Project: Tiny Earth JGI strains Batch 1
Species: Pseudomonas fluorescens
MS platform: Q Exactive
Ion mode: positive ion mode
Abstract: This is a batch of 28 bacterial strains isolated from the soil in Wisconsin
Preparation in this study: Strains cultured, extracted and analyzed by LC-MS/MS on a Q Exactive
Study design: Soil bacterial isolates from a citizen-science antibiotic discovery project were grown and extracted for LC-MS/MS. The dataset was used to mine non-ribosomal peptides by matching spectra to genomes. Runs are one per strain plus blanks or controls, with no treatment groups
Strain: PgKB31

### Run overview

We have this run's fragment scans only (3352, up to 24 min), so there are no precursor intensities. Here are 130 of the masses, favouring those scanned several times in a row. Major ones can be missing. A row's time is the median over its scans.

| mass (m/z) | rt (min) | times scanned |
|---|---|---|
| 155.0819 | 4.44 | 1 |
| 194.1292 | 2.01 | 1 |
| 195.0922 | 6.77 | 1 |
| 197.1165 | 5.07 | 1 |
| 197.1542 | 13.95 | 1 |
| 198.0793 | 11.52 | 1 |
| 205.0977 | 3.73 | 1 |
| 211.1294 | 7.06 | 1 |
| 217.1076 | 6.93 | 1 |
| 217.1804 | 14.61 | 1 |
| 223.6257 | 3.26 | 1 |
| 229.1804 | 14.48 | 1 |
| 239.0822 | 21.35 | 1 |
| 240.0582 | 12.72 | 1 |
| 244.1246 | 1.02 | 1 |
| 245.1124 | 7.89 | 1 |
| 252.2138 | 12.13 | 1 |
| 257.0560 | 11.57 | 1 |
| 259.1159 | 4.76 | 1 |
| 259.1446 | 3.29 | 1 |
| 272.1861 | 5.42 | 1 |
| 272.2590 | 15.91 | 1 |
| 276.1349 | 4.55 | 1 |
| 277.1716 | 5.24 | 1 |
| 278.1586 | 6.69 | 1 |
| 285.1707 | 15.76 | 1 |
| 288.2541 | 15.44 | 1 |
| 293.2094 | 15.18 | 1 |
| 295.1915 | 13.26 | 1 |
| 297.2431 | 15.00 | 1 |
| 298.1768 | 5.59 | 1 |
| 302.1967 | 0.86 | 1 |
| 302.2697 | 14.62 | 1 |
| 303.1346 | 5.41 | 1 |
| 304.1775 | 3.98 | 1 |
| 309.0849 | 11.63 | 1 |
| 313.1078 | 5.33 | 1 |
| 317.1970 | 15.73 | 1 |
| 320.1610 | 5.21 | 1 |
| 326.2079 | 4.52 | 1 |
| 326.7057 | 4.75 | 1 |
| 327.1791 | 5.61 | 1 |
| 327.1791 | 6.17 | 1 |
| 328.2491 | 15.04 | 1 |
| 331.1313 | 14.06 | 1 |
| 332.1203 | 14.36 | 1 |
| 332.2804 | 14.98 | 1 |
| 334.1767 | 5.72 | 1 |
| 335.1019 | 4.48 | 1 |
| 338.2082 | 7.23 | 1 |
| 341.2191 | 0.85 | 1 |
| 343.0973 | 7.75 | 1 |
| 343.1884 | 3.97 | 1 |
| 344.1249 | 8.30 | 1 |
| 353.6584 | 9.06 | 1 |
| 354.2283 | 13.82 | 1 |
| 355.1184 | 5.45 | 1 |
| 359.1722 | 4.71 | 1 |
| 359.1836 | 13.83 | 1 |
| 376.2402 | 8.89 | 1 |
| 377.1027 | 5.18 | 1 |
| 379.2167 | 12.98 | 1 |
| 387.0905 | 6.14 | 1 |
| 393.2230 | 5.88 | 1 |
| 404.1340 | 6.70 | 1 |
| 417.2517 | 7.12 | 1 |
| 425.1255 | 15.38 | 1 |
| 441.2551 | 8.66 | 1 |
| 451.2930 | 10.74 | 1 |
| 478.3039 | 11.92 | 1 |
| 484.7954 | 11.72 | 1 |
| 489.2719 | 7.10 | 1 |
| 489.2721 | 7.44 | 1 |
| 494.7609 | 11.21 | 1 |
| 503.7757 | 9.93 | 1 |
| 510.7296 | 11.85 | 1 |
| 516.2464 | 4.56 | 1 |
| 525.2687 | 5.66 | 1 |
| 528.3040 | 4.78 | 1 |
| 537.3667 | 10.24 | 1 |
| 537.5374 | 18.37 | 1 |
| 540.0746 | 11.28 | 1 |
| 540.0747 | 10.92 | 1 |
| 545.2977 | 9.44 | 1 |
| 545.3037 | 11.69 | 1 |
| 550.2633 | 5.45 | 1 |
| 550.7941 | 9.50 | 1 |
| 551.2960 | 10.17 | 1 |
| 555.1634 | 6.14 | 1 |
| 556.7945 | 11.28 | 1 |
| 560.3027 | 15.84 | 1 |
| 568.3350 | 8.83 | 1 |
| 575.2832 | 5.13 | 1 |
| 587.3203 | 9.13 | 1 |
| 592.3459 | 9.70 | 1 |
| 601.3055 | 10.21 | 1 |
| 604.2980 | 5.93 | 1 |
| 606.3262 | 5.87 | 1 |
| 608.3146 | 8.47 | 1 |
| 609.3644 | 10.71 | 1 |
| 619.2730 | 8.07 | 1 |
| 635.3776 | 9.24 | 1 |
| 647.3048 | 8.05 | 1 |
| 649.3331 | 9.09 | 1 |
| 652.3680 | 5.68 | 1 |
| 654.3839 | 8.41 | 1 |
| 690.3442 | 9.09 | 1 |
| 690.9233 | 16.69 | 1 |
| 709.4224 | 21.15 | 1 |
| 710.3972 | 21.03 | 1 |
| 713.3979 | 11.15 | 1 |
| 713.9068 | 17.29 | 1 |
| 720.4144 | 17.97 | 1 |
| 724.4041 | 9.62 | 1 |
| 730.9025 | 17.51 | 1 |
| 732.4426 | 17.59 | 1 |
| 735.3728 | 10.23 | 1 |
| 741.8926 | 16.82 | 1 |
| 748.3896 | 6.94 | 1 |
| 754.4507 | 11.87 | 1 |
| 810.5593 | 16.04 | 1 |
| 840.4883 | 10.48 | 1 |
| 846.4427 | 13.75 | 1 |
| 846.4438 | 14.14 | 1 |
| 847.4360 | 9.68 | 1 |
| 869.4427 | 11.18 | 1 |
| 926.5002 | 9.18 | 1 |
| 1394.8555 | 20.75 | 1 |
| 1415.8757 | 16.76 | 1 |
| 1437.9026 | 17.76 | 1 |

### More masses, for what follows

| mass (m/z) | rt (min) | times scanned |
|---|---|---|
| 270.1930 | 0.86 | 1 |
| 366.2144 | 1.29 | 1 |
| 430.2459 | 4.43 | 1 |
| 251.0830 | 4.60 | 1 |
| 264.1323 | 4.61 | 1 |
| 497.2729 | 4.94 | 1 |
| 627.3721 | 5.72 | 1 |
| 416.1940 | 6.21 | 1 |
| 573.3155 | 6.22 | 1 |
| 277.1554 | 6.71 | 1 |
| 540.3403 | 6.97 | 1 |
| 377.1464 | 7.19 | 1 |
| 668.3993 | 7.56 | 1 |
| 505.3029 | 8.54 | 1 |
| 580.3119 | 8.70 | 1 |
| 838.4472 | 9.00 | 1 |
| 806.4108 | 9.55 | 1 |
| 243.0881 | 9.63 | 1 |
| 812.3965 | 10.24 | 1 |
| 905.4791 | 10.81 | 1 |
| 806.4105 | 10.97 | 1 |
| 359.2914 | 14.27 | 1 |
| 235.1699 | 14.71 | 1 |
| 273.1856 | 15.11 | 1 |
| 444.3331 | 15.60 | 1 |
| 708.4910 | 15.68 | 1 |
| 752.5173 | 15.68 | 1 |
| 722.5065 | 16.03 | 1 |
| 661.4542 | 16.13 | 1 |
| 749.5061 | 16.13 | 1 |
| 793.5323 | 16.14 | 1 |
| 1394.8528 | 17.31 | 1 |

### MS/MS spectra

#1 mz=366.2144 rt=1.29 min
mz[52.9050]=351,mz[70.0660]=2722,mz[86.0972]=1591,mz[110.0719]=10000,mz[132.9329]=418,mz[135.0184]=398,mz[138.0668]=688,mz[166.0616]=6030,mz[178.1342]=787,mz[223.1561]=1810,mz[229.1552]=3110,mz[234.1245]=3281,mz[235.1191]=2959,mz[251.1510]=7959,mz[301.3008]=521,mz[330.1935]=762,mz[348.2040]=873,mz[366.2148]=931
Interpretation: Tentatively CC(C)CC(N)C(=O)NC(Cc1cnc[nH]1)C(=O)N1CCCC1C(=O)O or a related isomer (C17H27N5O4, [M+H]+).
Peaks:
  70.0660 C4H8N+
  86.0972 C5H12N+
  110.0719 C5H8N3+
  138.0668 C6H8N3O+
  166.0616 C7H8N3O2+
  178.1342 C10H16N3+
  223.1561 C11H19N4O+
  229.1552 C11H21N2O3+
  234.1245 C12H16N3O2+
  235.1191 C11H15N4O2+
  251.1510 C12H19N4O2+
  330.1935 C17H24N5O2+
  348.2040 C17H26N5O3+
  366.2148 C17H28N5O4+ precursor
Candidates for C17H27N5O4 [M+H]+, with the chance of each:
  CC(C)CC(N)C(=O)NC(Cc1cnc[nH]1)C(=O)N1CCCC1C(=O)O: 0.33
  CCC(C)C(N)C(=O)NC(Cc1cnc[nH]1)C(=O)N1CCCC1C(=O)O: 0.17
  other: 0.50

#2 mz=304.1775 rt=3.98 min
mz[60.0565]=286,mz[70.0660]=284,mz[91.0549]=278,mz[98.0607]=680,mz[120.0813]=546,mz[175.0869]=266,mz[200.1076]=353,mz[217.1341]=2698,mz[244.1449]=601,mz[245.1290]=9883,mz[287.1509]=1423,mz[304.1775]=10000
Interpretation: Likely N=C(N)NCCCC1NC(=O)C(Cc2ccccc2)NC1=O or a close isomer (C15H21N5O2, [M+H]+). Class: Carboxylic acids and derivatives.
Peaks:
  98.0607 C5H8NO+
  120.0813 C8H10N+
  217.1341 C13H17N2O+
  244.1449 C14H18N3O+
  245.1290 C14H17N2O2+
  287.1509 C15H19N4O2+
  304.1775 C15H22N5O2+ precursor

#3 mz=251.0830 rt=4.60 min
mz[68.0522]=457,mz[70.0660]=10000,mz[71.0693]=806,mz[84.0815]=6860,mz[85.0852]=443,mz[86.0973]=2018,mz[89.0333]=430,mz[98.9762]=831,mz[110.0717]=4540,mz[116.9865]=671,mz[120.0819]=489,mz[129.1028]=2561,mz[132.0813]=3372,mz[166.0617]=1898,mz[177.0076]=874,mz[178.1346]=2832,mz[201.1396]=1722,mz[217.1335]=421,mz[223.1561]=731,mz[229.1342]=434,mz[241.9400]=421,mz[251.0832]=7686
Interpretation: Tentatively cyclo(methionylpropyl), CSCCC1NC(=O)C2CCCN2C1=O or a related isomer (C10H16N2O2S, [M+Na]+). Another ion of the same compound would help confirm this.
Peaks:
  70.0660 C4H8N+
  84.0815 C5H10N+
  86.0973 C5H12N+
  120.0819 C8H10N+
  129.1028 C6H13N2O+
  132.0813 C9H10N+
  251.0832 C10H16N2NaO2S+ precursor

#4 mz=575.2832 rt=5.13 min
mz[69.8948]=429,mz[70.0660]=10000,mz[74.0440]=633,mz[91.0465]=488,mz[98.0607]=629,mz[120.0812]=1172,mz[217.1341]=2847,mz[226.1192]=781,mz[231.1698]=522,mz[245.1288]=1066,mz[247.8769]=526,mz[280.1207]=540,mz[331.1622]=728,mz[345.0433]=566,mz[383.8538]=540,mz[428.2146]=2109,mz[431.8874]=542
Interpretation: Likely NC(=O)CCC(NC(=O)C1CCCN1C(=O)C1CCCN1C(=O)C(N)Cc1ccccc1)C(=O)NC(CO)C(=O)O or a close isomer (C27H38N6O8, [M+H]+). Class: Polypeptides.
Peaks:
  70.0660 C4H8N+
  98.0607 C5H8NO+
  120.0812 C8H10N+
  217.1341 C13H17N2O+
  226.1192 C10H16N3O3+
  245.1288 C14H17N2O2+
  280.1207 C15H14N5O+
  331.1622 C13H23N4O6+
  428.2146 C18H30N5O7+

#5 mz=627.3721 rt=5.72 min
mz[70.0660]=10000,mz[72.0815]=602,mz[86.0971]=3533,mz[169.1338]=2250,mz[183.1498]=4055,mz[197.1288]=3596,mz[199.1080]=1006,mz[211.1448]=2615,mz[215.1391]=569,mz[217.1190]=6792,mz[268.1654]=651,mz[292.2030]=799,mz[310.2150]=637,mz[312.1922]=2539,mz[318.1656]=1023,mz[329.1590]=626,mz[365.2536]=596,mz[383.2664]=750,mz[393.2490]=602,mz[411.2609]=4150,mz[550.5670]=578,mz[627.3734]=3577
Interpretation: Tentatively CCC(C)C(NC(=O)C1CCCN1C(=O)C(N)C(C)C)C(=O)NC(C(=O)N1CCCC1C(=O)NC(C(=O)O)C(C)O)C(C)O or a related isomer (C29H50N6O9, [M+H]+). Class: Polypeptides.
Peaks:
  70.0660 C4H8N+
  72.0815 C4H10N+
  86.0971 C5H12N+
  169.1338 C9H17N2O+
  183.1498 C10H19N2O+
  197.1288 C10H17N2O2+
  199.1080 C9H15N2O3+
  211.1448 C11H19N2O2+
  215.1391 C10H19N2O3+
  217.1190 C9H17N2O4+
  292.2030 C16H26N3O2+
  312.1922 C15H26N3O4+
  318.1656 C11H22N6O5+•
  393.2490 C19H37O8+
  627.3734 C29H51N6O9+ precursor
Candidates for C29H50N6O9 [M+H]+, with the chance of each:
  CCC(C)C(NC(=O)C1CCCN1C(=O)C(N)C(C)C)C(=O)NC(C(=O)N1CCCC1C(=O)NC(C(=O)O)C(C)O)C(C)O: 0.12
  CC(C)CC(NC(=O)C1CCCN1C(=O)C(N)C(C)C)C(=O)NC(C(=O)N1CCCC1C(=O)NC(C(=O)O)C(C)O)C(C)O (in silico): 0.03
  other: 0.85

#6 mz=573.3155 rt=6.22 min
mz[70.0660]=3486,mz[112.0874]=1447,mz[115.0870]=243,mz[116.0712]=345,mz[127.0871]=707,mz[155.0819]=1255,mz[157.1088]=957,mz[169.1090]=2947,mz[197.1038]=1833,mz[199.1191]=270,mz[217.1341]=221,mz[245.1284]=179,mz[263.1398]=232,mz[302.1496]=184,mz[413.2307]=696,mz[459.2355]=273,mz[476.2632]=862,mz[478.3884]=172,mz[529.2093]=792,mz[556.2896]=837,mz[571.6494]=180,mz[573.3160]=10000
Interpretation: Tentatively NC(N)=NCCCC(N)C(=O)NCC(=O)N1CCCC1C(=O)NC(Cc1ccccc1)C(=O)N1CCCC1C(=O)O or a related isomer (C27H40N8O6, [M+H]+). Class: Polypeptides.
Peaks:
  70.0660 C4H8N+
  112.0874 C5H10N3+
  115.0870 C5H11N2O+
  116.0712 C5H10NO2+
  127.0871 C6H11N2O+
  155.0819 C7H11N2O2+
  157.1088 C6H13N4O+
  169.1090 C7H13N4O+
  197.1038 C8H13N4O2+
  199.1191 C8H15N4O2+
  217.1341 C13H17N2O+
  263.1398 C14H19N2O3+
  413.2307 C21H29N6O3+
  459.2355 C22H31N6O5+
  476.2632 C22H34N7O5+
  556.2896 C27H38N7O6+
  573.3160 C27H41N8O6+ precursor
Candidates for C27H40N8O6 [M+H]+, with the chance of each:
  NC(N)=NCCCC(N)C(=O)NCC(=O)N1CCCC1C(=O)NC(Cc1ccccc1)C(=O)N1CCCC1C(=O)O: 0.12
  other: 0.88

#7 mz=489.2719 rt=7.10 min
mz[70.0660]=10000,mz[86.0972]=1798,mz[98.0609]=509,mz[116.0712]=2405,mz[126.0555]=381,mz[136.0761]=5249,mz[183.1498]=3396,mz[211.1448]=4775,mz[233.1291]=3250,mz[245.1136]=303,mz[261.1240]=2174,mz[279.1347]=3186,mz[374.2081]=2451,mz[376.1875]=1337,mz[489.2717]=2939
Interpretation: Tentatively CC(C)CC(N)C(=O)N1CCCC1C(=O)NC(Cc1ccc(O)cc1)C(=O)N1CCCC1C(=O)O or a related isomer (C25H36N4O6, [M+H]+). Class: Polypeptides.
Peaks:
  70.0660 C4H8N+
  86.0972 C5H12N+
  98.0609 C5H8NO+
  116.0712 C5H10NO2+
  136.0761 C8H10NO+
  183.1498 C10H19N2O+
  211.1448 C11H19N2O2+
  233.1291 C13H17N2O2+
  261.1240 C14H17N2O3+
  279.1347 C14H19N2O4+
  374.2081 C20H28N3O4+
  376.1875 C19H26N3O5+
  489.2717 C25H37N4O6+ precursor

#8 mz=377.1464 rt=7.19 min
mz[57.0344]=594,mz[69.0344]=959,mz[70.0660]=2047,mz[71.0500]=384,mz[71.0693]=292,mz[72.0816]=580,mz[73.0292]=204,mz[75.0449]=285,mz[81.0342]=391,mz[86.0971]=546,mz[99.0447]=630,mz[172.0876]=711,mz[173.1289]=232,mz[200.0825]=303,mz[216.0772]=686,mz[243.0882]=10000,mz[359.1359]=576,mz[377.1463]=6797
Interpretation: [M+H]+, C17H20N4O6, Cc1cc2nc3c(O)nc(=O)nc-3n(CC(O)C(O)C(O)CO)c2cc1C, Riboflavin [level 2] Stereochemistry is not determined. Class: Pteridines and derivatives.
Peaks:
  57.0344 C3H5O+
  69.0344 C4H5O+
  71.0500 C4H7O+
  73.0292 C3H5O2+
  75.0449 C3H7O2+
  81.0342 C5H5O+
  99.0447 C5H7O2+
  172.0876 C10H10N3+
  200.0825 C11H10N3O+
  216.0772 C11H10N3O2+
  359.1359 C17H19N4O5+
  377.1463 C17H21N4O6+ precursor

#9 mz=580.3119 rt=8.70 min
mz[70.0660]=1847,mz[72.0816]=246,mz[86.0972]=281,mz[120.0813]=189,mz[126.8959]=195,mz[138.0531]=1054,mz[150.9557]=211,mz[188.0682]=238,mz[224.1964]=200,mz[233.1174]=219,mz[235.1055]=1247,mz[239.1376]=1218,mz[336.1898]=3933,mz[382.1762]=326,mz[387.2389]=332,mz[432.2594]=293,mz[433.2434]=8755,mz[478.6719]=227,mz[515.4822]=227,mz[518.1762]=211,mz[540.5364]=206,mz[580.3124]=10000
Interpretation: Likely CC(C)C(N)C(=O)NC(C(=O)N1CCCC1C(=O)N1CCCC1C(=O)NC(Cc1ccccc1)C(=O)O)C(C)C or a close isomer (C29H43N5O6, [M+Na]+). Class: Polypeptides.
Peaks:
  70.0660 C4H8N+
  138.0531 C5H9NNaO2+
  239.1376 C10H20N2NaO3+
  433.2434 C20H34N4NaO5+
  580.3124 C29H43N5NaO6+ precursor

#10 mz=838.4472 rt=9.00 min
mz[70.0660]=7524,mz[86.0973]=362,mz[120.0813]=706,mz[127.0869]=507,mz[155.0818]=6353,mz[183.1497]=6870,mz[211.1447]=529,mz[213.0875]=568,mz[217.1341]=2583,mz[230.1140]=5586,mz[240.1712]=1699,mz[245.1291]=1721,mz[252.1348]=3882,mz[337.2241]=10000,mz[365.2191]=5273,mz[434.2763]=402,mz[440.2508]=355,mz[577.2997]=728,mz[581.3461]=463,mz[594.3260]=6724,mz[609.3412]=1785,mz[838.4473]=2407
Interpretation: Tentatively CCC(C)C(NC(=O)C1CCCN1C(=O)CNC(=O)C1CCCN1C(=O)C(Cc1ccccc1)NC(=O)C1CCCN1)C(=O)N1CCCC1C(=O)NC(CC(N)=O)C(=O)O or a related isomer (C41H59N9O10, [M+H]+). Class: Peptidomimetics.
Peaks:
  70.0660 C4H8N+
  120.0813 C8H10N+
  127.0869 C6H11N2O+
  155.0818 C7H11N2O2+
  183.1497 C10H19N2O+
  211.1447 C11H19N2O2+
  213.0875 C9H13N2O4+
  217.1341 C13H17N2O+
  230.1140 C9H16N3O4+
  240.1712 C12H22N3O2+
  245.1291 C14H17N2O2+
  252.1348 C12H18N3O3+
  434.2763 C21H40NO8+
  577.2997 C27H41N6O8+
  594.3260 C27H44N7O8+
  838.4473 C41H60N9O10+ precursor
Candidates for C41H59N9O10 [M+H]+, with the chance of each:
  CCC(C)C(NC(=O)C1CCCN1C(=O)CNC(=O)C1CCCN1C(=O)C(Cc1ccccc1)NC(=O)C1CCCN1)C(=O)N1CCCC1C(=O)NC(CC(N)=O)C(=O)O: 0.42
  CC(C)CC(NC(=O)C1CCCN1C(=O)CNC(=O)C1CCCN1C(=O)C(Cc1ccccc1)NC(=O)C1CCCN1)C(=O)N1CCCC1C(=O)NC(CC(N)=O)C(=O)O (in silico): 0.03
  other: 0.55

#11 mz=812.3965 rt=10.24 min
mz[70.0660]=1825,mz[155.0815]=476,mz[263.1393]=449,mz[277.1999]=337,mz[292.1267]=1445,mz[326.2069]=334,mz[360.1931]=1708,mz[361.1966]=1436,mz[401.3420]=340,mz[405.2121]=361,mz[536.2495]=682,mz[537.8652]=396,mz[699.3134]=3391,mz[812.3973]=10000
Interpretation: Tentatively CCC(C)C(NC(=O)C1CCCN1C(=O)CNC(=O)C1CCCN1C(=O)C(Cc1ccccc1)NC(=O)C1CCCN1C(=O)C(N)Cc1ccc(O)cc1)C(=O)O or a related isomer (C41H55N7O9, [M+Na]+). A better scan would help confirm this.
Peaks:
  70.0660 C4H8N+
  155.0815 C7H11N2O2+
  263.1393 C14H19N2O3+
  277.1999 C10H25N6O3+
  292.1267 C9H18N5O6+
  401.3420 C27H45O2+
  699.3134 C35H44N6NaO8+
  812.3973 C41H55N7NaO9+ precursor

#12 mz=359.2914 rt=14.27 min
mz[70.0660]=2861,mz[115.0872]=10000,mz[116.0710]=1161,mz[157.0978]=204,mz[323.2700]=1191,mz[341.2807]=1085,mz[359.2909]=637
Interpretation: Likely 3-hydroxytetradecanoyl ornithine, CCCCCCCCCCCC(O)CC(=O)NC(CCCN)C(=O)O or a close isomer (C19H38N2O4, [M+H]+). Class: Carboxylic acids and derivatives.
Peaks:
  70.0660 C4H8N+
  115.0872 C5H11N2O+
  116.0710 C5H10NO2+
  323.2700 C19H35N2O2+
  341.2807 C19H37N2O3+
  359.2909 C19H39N2O4+ precursor

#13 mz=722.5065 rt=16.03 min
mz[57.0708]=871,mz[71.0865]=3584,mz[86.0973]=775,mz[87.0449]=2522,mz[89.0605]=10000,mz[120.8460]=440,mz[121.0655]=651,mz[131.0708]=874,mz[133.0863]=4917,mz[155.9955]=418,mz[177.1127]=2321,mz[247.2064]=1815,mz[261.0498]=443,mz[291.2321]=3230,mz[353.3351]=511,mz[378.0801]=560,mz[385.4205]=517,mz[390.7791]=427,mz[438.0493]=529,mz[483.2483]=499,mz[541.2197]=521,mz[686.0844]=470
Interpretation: Tentatively CCCCCCCCCc1ccc(OCCOCCOCCOCCOCCOCCOCCOCCOCCOCCOCCO)cc1 or a related isomer (C37H68O12, [M+NH4]+). Class: Phenol ethers.
Peaks:
  57.0708 C4H9+
  71.0865 C5H11+
  87.0449 C4H7O2+
  89.0605 C4H9O2+
  121.0655 C8H9O+
  131.0708 C6H11O3+
  133.0863 C6H13O3+
  177.1127 C8H17O4+
  247.2064 C17H27O+
  291.2321 C19H31O2+
Candidates for C37H68O12 [M+NH4]+, with the chance of each:
  CCCCCCCCCc1ccc(OCCOCCOCCOCCOCCOCCOCCOCCOCCOCCOCCO)cc1: 0.33
  CCCCCCC(C)(C)c1ccc(OCCOCCOCCOCCOCCOCCOCCOCCOCCOCCOCCO)cc1: 0.11
  CCC(C)CCC(CC)c1ccc(OCCOCCOCCOCCOCCOCCOCCOCCOCCOCCOCCO)cc1: 0.06
  other: 0.50

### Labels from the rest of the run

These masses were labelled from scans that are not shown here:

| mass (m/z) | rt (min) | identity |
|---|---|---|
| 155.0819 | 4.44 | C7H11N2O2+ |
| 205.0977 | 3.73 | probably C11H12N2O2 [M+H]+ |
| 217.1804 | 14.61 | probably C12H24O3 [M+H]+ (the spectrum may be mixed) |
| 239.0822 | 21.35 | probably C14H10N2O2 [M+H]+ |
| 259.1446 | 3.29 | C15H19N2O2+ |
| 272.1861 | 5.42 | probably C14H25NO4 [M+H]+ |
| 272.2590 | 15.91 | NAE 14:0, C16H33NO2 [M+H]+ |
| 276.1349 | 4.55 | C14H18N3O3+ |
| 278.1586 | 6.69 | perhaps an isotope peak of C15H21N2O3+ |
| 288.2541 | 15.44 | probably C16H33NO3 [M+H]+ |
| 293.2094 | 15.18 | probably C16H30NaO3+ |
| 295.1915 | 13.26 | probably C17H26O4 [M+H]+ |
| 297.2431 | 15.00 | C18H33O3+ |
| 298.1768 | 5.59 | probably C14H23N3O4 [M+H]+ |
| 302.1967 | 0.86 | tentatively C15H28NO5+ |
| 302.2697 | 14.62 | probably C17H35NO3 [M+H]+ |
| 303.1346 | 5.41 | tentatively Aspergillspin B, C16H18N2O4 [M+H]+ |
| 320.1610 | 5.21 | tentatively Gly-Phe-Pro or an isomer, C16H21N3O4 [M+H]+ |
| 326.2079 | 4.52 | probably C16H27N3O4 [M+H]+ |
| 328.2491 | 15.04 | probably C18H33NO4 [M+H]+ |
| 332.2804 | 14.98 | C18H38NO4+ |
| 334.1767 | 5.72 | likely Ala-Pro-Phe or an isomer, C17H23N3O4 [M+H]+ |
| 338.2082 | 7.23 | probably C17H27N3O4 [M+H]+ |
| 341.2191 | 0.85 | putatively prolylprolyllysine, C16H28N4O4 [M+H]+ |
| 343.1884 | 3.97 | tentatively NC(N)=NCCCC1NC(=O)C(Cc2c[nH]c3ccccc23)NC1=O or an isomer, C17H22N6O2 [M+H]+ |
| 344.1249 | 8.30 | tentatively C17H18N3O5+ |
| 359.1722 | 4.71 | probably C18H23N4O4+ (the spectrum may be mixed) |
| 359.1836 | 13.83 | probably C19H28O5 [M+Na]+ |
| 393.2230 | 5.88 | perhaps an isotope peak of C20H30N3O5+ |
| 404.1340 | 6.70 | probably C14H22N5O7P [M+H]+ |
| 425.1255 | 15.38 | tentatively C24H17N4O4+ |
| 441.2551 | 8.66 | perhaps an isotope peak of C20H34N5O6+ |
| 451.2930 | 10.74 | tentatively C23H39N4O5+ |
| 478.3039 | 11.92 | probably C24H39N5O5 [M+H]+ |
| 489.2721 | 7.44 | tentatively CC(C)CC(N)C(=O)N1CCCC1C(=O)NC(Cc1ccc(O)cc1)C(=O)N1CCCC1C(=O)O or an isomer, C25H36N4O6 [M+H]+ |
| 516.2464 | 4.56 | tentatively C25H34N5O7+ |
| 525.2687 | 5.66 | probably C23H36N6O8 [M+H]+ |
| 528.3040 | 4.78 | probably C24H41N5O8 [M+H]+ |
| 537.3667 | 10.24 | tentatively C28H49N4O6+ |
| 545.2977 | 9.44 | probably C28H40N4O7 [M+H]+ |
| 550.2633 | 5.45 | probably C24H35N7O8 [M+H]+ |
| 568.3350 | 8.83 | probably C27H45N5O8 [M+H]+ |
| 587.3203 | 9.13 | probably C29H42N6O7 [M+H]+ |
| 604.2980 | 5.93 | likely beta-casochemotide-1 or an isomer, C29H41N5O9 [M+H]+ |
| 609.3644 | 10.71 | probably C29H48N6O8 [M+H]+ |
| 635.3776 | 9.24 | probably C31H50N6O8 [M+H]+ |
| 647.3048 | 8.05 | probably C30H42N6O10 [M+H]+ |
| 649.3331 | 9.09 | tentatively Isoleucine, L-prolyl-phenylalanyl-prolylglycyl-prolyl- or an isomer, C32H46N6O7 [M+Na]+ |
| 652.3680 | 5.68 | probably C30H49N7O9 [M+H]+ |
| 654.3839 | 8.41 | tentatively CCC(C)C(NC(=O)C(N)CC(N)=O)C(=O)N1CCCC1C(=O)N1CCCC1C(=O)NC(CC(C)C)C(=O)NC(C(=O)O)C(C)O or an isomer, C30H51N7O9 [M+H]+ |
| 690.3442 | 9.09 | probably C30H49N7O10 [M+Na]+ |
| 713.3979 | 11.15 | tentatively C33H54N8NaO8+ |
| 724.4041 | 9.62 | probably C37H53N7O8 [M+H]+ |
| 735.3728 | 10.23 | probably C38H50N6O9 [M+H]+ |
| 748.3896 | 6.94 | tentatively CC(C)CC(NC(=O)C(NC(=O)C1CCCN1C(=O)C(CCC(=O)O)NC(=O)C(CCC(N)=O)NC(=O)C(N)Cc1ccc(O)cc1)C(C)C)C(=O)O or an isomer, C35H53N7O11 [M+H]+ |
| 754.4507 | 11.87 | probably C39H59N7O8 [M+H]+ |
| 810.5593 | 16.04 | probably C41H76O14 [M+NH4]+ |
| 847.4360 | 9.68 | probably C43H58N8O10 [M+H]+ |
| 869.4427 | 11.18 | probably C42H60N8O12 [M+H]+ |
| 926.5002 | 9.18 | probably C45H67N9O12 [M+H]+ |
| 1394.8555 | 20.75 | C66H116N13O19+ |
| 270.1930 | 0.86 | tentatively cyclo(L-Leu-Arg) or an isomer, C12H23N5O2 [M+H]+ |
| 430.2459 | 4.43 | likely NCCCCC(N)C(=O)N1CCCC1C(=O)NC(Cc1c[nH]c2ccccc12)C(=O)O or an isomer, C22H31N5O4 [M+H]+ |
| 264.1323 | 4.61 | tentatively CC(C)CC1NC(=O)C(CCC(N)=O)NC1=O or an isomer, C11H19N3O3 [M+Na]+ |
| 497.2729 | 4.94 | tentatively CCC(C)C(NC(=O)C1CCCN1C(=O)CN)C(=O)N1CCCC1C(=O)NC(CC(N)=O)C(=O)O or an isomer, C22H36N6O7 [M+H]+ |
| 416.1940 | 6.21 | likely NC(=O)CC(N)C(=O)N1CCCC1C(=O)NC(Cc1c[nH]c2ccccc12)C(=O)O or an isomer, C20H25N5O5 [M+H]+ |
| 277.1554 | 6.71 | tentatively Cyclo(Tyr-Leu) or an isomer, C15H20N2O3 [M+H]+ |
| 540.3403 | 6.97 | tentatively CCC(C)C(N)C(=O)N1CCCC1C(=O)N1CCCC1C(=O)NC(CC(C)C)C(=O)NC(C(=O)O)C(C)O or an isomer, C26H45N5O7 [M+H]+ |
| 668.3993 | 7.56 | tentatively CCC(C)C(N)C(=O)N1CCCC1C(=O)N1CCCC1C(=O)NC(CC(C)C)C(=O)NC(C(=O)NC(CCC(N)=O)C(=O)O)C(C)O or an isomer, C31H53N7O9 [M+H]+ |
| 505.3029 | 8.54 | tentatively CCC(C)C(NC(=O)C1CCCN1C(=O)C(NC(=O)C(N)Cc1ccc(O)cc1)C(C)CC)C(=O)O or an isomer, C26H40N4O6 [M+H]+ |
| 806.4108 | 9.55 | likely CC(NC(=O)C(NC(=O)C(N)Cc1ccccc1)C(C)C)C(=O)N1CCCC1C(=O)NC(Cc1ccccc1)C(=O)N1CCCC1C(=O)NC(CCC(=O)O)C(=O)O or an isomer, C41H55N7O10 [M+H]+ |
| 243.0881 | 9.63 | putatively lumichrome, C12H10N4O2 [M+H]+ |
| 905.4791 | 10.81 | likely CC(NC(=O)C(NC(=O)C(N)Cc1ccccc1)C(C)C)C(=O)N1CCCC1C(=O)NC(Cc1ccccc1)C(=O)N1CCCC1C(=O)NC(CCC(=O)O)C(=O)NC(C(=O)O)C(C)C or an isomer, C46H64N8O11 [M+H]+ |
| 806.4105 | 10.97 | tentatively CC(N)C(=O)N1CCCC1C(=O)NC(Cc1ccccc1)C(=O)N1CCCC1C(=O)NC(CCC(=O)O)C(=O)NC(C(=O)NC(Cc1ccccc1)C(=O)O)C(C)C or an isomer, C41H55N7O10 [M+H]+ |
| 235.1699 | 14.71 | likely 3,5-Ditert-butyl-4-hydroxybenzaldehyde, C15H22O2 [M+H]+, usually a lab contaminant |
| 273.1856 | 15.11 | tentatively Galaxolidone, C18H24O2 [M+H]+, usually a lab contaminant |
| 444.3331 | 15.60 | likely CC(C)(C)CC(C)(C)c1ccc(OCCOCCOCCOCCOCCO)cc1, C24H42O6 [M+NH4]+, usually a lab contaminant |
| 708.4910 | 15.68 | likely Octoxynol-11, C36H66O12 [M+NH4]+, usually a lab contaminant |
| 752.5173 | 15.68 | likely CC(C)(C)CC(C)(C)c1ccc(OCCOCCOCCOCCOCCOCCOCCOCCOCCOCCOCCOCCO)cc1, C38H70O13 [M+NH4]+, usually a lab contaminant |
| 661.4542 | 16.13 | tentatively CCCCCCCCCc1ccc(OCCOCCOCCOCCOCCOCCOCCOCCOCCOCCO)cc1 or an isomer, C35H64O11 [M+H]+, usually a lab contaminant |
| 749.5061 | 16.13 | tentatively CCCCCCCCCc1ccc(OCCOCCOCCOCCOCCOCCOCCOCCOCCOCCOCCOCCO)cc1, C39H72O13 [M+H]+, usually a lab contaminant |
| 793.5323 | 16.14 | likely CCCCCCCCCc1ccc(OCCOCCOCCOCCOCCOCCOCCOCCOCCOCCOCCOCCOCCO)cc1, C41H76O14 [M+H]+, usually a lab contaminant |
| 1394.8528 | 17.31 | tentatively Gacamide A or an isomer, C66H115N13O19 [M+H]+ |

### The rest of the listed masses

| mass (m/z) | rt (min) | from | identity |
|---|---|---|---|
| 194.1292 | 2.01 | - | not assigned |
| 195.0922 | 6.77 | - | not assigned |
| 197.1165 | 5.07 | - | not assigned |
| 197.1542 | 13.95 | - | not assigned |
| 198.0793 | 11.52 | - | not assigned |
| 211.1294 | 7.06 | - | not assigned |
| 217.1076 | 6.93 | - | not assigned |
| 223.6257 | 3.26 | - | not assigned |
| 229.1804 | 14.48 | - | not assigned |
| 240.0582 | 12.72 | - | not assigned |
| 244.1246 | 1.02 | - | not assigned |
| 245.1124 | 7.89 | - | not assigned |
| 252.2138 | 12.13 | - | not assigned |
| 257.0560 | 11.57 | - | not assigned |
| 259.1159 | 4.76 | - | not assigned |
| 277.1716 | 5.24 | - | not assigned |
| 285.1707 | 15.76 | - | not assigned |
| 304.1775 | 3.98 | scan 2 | likely N=C(N)NCCCC1NC(=O)C(Cc2ccccc2)NC1=O or an isomer, C15H21N5O2 [M+H]+ |
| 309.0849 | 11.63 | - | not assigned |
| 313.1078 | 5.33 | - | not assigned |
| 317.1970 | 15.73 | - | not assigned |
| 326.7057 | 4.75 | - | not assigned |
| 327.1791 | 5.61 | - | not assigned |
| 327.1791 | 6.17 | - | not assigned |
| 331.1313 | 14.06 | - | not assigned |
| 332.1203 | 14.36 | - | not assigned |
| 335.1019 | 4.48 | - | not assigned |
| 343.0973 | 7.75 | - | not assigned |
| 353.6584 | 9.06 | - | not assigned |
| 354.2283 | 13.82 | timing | probably [M+NH4]+ of the molecule that gives 359.1836 (C19H28O5) |
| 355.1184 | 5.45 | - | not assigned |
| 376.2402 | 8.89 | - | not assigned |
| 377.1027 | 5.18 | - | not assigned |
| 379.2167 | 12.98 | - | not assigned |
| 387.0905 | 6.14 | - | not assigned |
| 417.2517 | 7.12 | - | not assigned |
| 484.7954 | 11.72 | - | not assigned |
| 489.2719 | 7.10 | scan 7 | tentatively CC(C)CC(N)C(=O)N1CCCC1C(=O)NC(Cc1ccc(O)cc1)C(=O)N1CCCC1C(=O)O or an isomer, C25H36N4O6 [M+H]+ |
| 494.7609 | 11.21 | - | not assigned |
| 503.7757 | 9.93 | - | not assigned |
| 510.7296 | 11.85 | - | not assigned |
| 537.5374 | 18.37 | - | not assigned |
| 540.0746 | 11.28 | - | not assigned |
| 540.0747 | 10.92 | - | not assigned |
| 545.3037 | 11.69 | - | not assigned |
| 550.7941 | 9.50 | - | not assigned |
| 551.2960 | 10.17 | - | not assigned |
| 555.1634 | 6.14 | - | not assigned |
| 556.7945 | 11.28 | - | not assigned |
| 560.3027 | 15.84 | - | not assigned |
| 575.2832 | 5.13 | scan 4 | likely NC(=O)CCC(NC(=O)C1CCCN1C(=O)C1CCCN1C(=O)C(N)Cc1ccccc1)C(=O)NC(CO)C(=O)O or an isomer, C27H38N6O8 [M+H]+ |
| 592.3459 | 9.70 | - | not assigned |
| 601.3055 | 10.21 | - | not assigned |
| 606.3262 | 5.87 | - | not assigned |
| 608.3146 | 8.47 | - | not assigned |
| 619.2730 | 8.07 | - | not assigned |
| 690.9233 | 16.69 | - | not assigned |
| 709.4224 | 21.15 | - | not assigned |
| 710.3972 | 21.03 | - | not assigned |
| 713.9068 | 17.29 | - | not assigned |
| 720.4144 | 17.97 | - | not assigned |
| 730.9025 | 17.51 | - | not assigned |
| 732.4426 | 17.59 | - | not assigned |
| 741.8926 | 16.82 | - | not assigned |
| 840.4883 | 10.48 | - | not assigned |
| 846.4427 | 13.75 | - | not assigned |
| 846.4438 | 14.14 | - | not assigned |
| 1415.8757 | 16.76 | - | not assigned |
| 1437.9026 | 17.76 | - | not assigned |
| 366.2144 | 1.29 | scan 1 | tentatively CC(C)CC(N)C(=O)NC(Cc1cnc[nH]1)C(=O)N1CCCC1C(=O)O or an isomer, C17H27N5O4 [M+H]+ |
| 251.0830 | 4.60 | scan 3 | tentatively cyclo(methionylpropyl) or an isomer, C10H16N2O2S [M+Na]+ |
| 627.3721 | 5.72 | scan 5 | tentatively CCC(C)C(NC(=O)C1CCCN1C(=O)C(N)C(C)C)C(=O)NC(C(=O)N1CCCC1C(=O)NC(C(=O)O)C(C)O)C(C)O or an isomer, C29H50N6O9 [M+H]+ |
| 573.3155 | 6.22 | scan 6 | tentatively NC(N)=NCCCC(N)C(=O)NCC(=O)N1CCCC1C(=O)NC(Cc1ccccc1)C(=O)N1CCCC1C(=O)O or an isomer, C27H40N8O6 [M+H]+ |
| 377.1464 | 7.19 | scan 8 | putatively Riboflavin, C17H20N4O6 [M+H]+ |
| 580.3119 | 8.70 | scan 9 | likely CC(C)C(N)C(=O)NC(C(=O)N1CCCC1C(=O)N1CCCC1C(=O)NC(Cc1ccccc1)C(=O)O)C(C)C or an isomer, C29H43N5O6 [M+Na]+ |
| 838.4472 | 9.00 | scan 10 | tentatively CCC(C)C(NC(=O)C1CCCN1C(=O)CNC(=O)C1CCCN1C(=O)C(Cc1ccccc1)NC(=O)C1CCCN1)C(=O)N1CCCC1C(=O)NC(CC(N)=O)C(=O)O or an isomer, C41H59N9O10 [M+H]+ |
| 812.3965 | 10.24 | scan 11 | tentatively CCC(C)C(NC(=O)C1CCCN1C(=O)CNC(=O)C1CCCN1C(=O)C(Cc1ccccc1)NC(=O)C1CCCN1C(=O)C(N)Cc1ccc(O)cc1)C(=O)O or an isomer, C41H55N7O9 [M+Na]+ |
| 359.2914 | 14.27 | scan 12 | likely 3-hydroxytetradecanoyl ornithine or an isomer, C19H38N2O4 [M+H]+ |
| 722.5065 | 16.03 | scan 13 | tentatively CCCCCCCCCc1ccc(OCCOCCOCCOCCOCCOCCOCCOCCOCCOCCOCCO)cc1 or an isomer, C37H68O12 [M+NH4]+, usually a lab contaminant |

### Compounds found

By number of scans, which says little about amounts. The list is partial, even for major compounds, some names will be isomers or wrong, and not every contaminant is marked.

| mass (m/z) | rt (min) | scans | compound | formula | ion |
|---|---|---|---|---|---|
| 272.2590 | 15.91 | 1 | NAE 14:0 | C16H33NO2 | [M+H]+ |
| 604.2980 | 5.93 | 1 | likely beta-casochemotide-1 or an isomer | C29H41N5O9 | [M+H]+ |
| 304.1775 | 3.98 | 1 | likely N=C(N)NCCCC1NC(=O)C(Cc2ccccc2)NC1=O or an isomer | C15H21N5O2 | [M+H]+ |
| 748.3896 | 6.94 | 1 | tentatively CC(C)CC(NC(=O)C(NC(=O)C1CCCN1C(=O)C(CCC(=O)O)NC(=O)C(CCC(N)=O)NC(=O)C(N)Cc1ccc(O)cc1)C(C)C)C(=O)O or an isomer | C35H53N7O11 | [M+H]+ |
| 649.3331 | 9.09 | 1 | tentatively Isoleucine, L-prolyl-phenylalanyl-prolylglycyl-prolyl- or an isomer | C32H46N6O7 | [M+Na]+ |
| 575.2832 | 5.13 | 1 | likely NC(=O)CCC(NC(=O)C1CCCN1C(=O)C1CCCN1C(=O)C(N)Cc1ccccc1)C(=O)NC(CO)C(=O)O or an isomer | C27H38N6O8 | [M+H]+ |
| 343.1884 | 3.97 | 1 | tentatively NC(N)=NCCCC1NC(=O)C(Cc2c[nH]c3ccccc23)NC1=O or an isomer | C17H22N6O2 | [M+H]+ |
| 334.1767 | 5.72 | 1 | likely Ala-Pro-Phe or an isomer | C17H23N3O4 | [M+H]+ |
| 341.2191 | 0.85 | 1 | putatively prolylprolyllysine | C16H28N4O4 | [M+H]+ |
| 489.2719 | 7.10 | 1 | tentatively CC(C)CC(N)C(=O)N1CCCC1C(=O)NC(Cc1ccc(O)cc1)C(=O)N1CCCC1C(=O)O or an isomer | C25H36N4O6 | [M+H]+ |
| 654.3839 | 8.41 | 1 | tentatively CCC(C)C(NC(=O)C(N)CC(N)=O)C(=O)N1CCCC1C(=O)N1CCCC1C(=O)NC(CC(C)C)C(=O)NC(C(=O)O)C(C)O or an isomer | C30H51N7O9 | [M+H]+ |
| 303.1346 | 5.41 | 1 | tentatively Aspergillspin B | C16H18N2O4 | [M+H]+ |
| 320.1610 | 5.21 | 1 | tentatively Gly-Phe-Pro or an isomer | C16H21N3O4 | [M+H]+ |
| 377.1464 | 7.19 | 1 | putatively Riboflavin | C17H20N4O6 | [M+H]+ |
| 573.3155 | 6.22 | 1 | tentatively NC(N)=NCCCC(N)C(=O)NCC(=O)N1CCCC1C(=O)NC(Cc1ccccc1)C(=O)N1CCCC1C(=O)O or an isomer | C27H40N8O6 | [M+H]+ |
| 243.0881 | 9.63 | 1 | putatively lumichrome | C12H10N4O2 | [M+H]+ |
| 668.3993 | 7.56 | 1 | tentatively CCC(C)C(N)C(=O)N1CCCC1C(=O)N1CCCC1C(=O)NC(CC(C)C)C(=O)NC(C(=O)NC(CCC(N)=O)C(=O)O)C(C)O or an isomer | C31H53N7O9 | [M+H]+ |
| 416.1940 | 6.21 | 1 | likely NC(=O)CC(N)C(=O)N1CCCC1C(=O)NC(Cc1c[nH]c2ccccc12)C(=O)O or an isomer | C20H25N5O5 | [M+H]+ |
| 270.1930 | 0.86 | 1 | tentatively cyclo(L-Leu-Arg) or an isomer | C12H23N5O2 | [M+H]+ |
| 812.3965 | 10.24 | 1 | tentatively CCC(C)C(NC(=O)C1CCCN1C(=O)CNC(=O)C1CCCN1C(=O)C(Cc1ccccc1)NC(=O)C1CCCN1C(=O)C(N)Cc1ccc(O)cc1)C(=O)O or an isomer | C41H55N7O9 | [M+Na]+ |
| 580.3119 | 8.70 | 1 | likely CC(C)C(N)C(=O)NC(C(=O)N1CCCC1C(=O)N1CCCC1C(=O)NC(Cc1ccccc1)C(=O)O)C(C)C or an isomer | C29H43N5O6 | [M+Na]+ |
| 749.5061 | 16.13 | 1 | tentatively CCCCCCCCCc1ccc(OCCOCCOCCOCCOCCOCCOCCOCCOCCOCCOCCOCCO)cc1, usually a lab contaminant | C39H72O13 | [M+H]+ |
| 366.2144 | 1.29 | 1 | tentatively CC(C)CC(N)C(=O)NC(Cc1cnc[nH]1)C(=O)N1CCCC1C(=O)O or an isomer | C17H27N5O4 | [M+H]+ |
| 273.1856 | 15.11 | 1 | tentatively Galaxolidone, usually a lab contaminant | C18H24O2 | [M+H]+ |
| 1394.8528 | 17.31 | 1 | tentatively Gacamide A or an isomer | C66H115N13O19 | [M+H]+ |
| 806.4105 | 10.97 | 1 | tentatively CC(N)C(=O)N1CCCC1C(=O)NC(Cc1ccccc1)C(=O)N1CCCC1C(=O)NC(CCC(=O)O)C(=O)NC(C(=O)NC(Cc1ccccc1)C(=O)O)C(C)C or an isomer | C41H55N7O10 | [M+H]+ |
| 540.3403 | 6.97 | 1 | tentatively CCC(C)C(N)C(=O)N1CCCC1C(=O)N1CCCC1C(=O)NC(CC(C)C)C(=O)NC(C(=O)O)C(C)O or an isomer | C26H45N5O7 | [M+H]+ |
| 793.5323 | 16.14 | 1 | likely CCCCCCCCCc1ccc(OCCOCCOCCOCCOCCOCCOCCOCCOCCOCCOCCOCCOCCO)cc1, usually a lab contaminant | C41H76O14 | [M+H]+ |
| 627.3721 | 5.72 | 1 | tentatively CCC(C)C(NC(=O)C1CCCN1C(=O)C(N)C(C)C)C(=O)NC(C(=O)N1CCCC1C(=O)NC(C(=O)O)C(C)O)C(C)O or an isomer | C29H50N6O9 | [M+H]+ |
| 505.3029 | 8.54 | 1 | tentatively CCC(C)C(NC(=O)C1CCCN1C(=O)C(NC(=O)C(N)Cc1ccc(O)cc1)C(C)CC)C(=O)O or an isomer | C26H40N4O6 | [M+H]+ |
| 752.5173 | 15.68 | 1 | likely CC(C)(C)CC(C)(C)c1ccc(OCCOCCOCCOCCOCCOCCOCCOCCOCCOCCOCCOCCO)cc1, usually a lab contaminant | C38H70O13 | [M+NH4]+ |
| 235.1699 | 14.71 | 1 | likely 3,5-Ditert-butyl-4-hydroxybenzaldehyde, usually a lab contaminant | C15H22O2 | [M+H]+ |
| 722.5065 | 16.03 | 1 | tentatively CCCCCCCCCc1ccc(OCCOCCOCCOCCOCCOCCOCCOCCOCCOCCOCCO)cc1 or an isomer, usually a lab contaminant | C37H68O12 | [M+NH4]+ |
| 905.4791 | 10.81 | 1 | likely CC(NC(=O)C(NC(=O)C(N)Cc1ccccc1)C(C)C)C(=O)N1CCCC1C(=O)NC(Cc1ccccc1)C(=O)N1CCCC1C(=O)NC(CCC(=O)O)C(=O)NC(C(=O)O)C(C)C or an isomer | C46H64N8O11 | [M+H]+ |
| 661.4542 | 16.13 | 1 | tentatively CCCCCCCCCc1ccc(OCCOCCOCCOCCOCCOCCOCCOCCOCCOCCO)cc1 or an isomer, usually a lab contaminant | C35H64O11 | [M+H]+ |
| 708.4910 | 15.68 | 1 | likely Octoxynol-11, usually a lab contaminant | C36H66O12 | [M+NH4]+ |
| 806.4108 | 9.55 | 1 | likely CC(NC(=O)C(NC(=O)C(N)Cc1ccccc1)C(C)C)C(=O)N1CCCC1C(=O)NC(Cc1ccccc1)C(=O)N1CCCC1C(=O)NC(CCC(=O)O)C(=O)O or an isomer | C41H55N7O10 | [M+H]+ |
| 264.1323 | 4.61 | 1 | tentatively CC(C)CC1NC(=O)C(CCC(N)=O)NC1=O or an isomer | C11H19N3O3 | [M+Na]+ |
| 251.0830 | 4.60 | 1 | tentatively cyclo(methionylpropyl) or an isomer | C10H16N2O2S | [M+Na]+ |
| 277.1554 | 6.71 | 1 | tentatively Cyclo(Tyr-Leu) or an isomer | C15H20N2O3 | [M+H]+ |
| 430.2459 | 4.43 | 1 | likely NCCCCC(N)C(=O)N1CCCC1C(=O)NC(Cc1c[nH]c2ccccc12)C(=O)O or an isomer | C22H31N5O4 | [M+H]+ |
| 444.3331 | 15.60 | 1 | likely CC(C)(C)CC(C)(C)c1ccc(OCCOCCOCCOCCOCCO)cc1, usually a lab contaminant | C24H42O6 | [M+NH4]+ |
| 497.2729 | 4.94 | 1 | tentatively CCC(C)C(NC(=O)C1CCCN1C(=O)CN)C(=O)N1CCCC1C(=O)NC(CC(N)=O)C(=O)O or an isomer | C22H36N6O7 | [M+H]+ |
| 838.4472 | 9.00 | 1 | tentatively CCC(C)C(NC(=O)C1CCCN1C(=O)CNC(=O)C1CCCN1C(=O)C(Cc1ccccc1)NC(=O)C1CCCN1)C(=O)N1CCCC1C(=O)NC(CC(N)=O)C(=O)O or an isomer | C41H59N9O10 | [M+H]+ |
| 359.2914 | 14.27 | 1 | likely 3-hydroxytetradecanoyl ornithine or an isomer | C19H38N2O4 | [M+H]+ |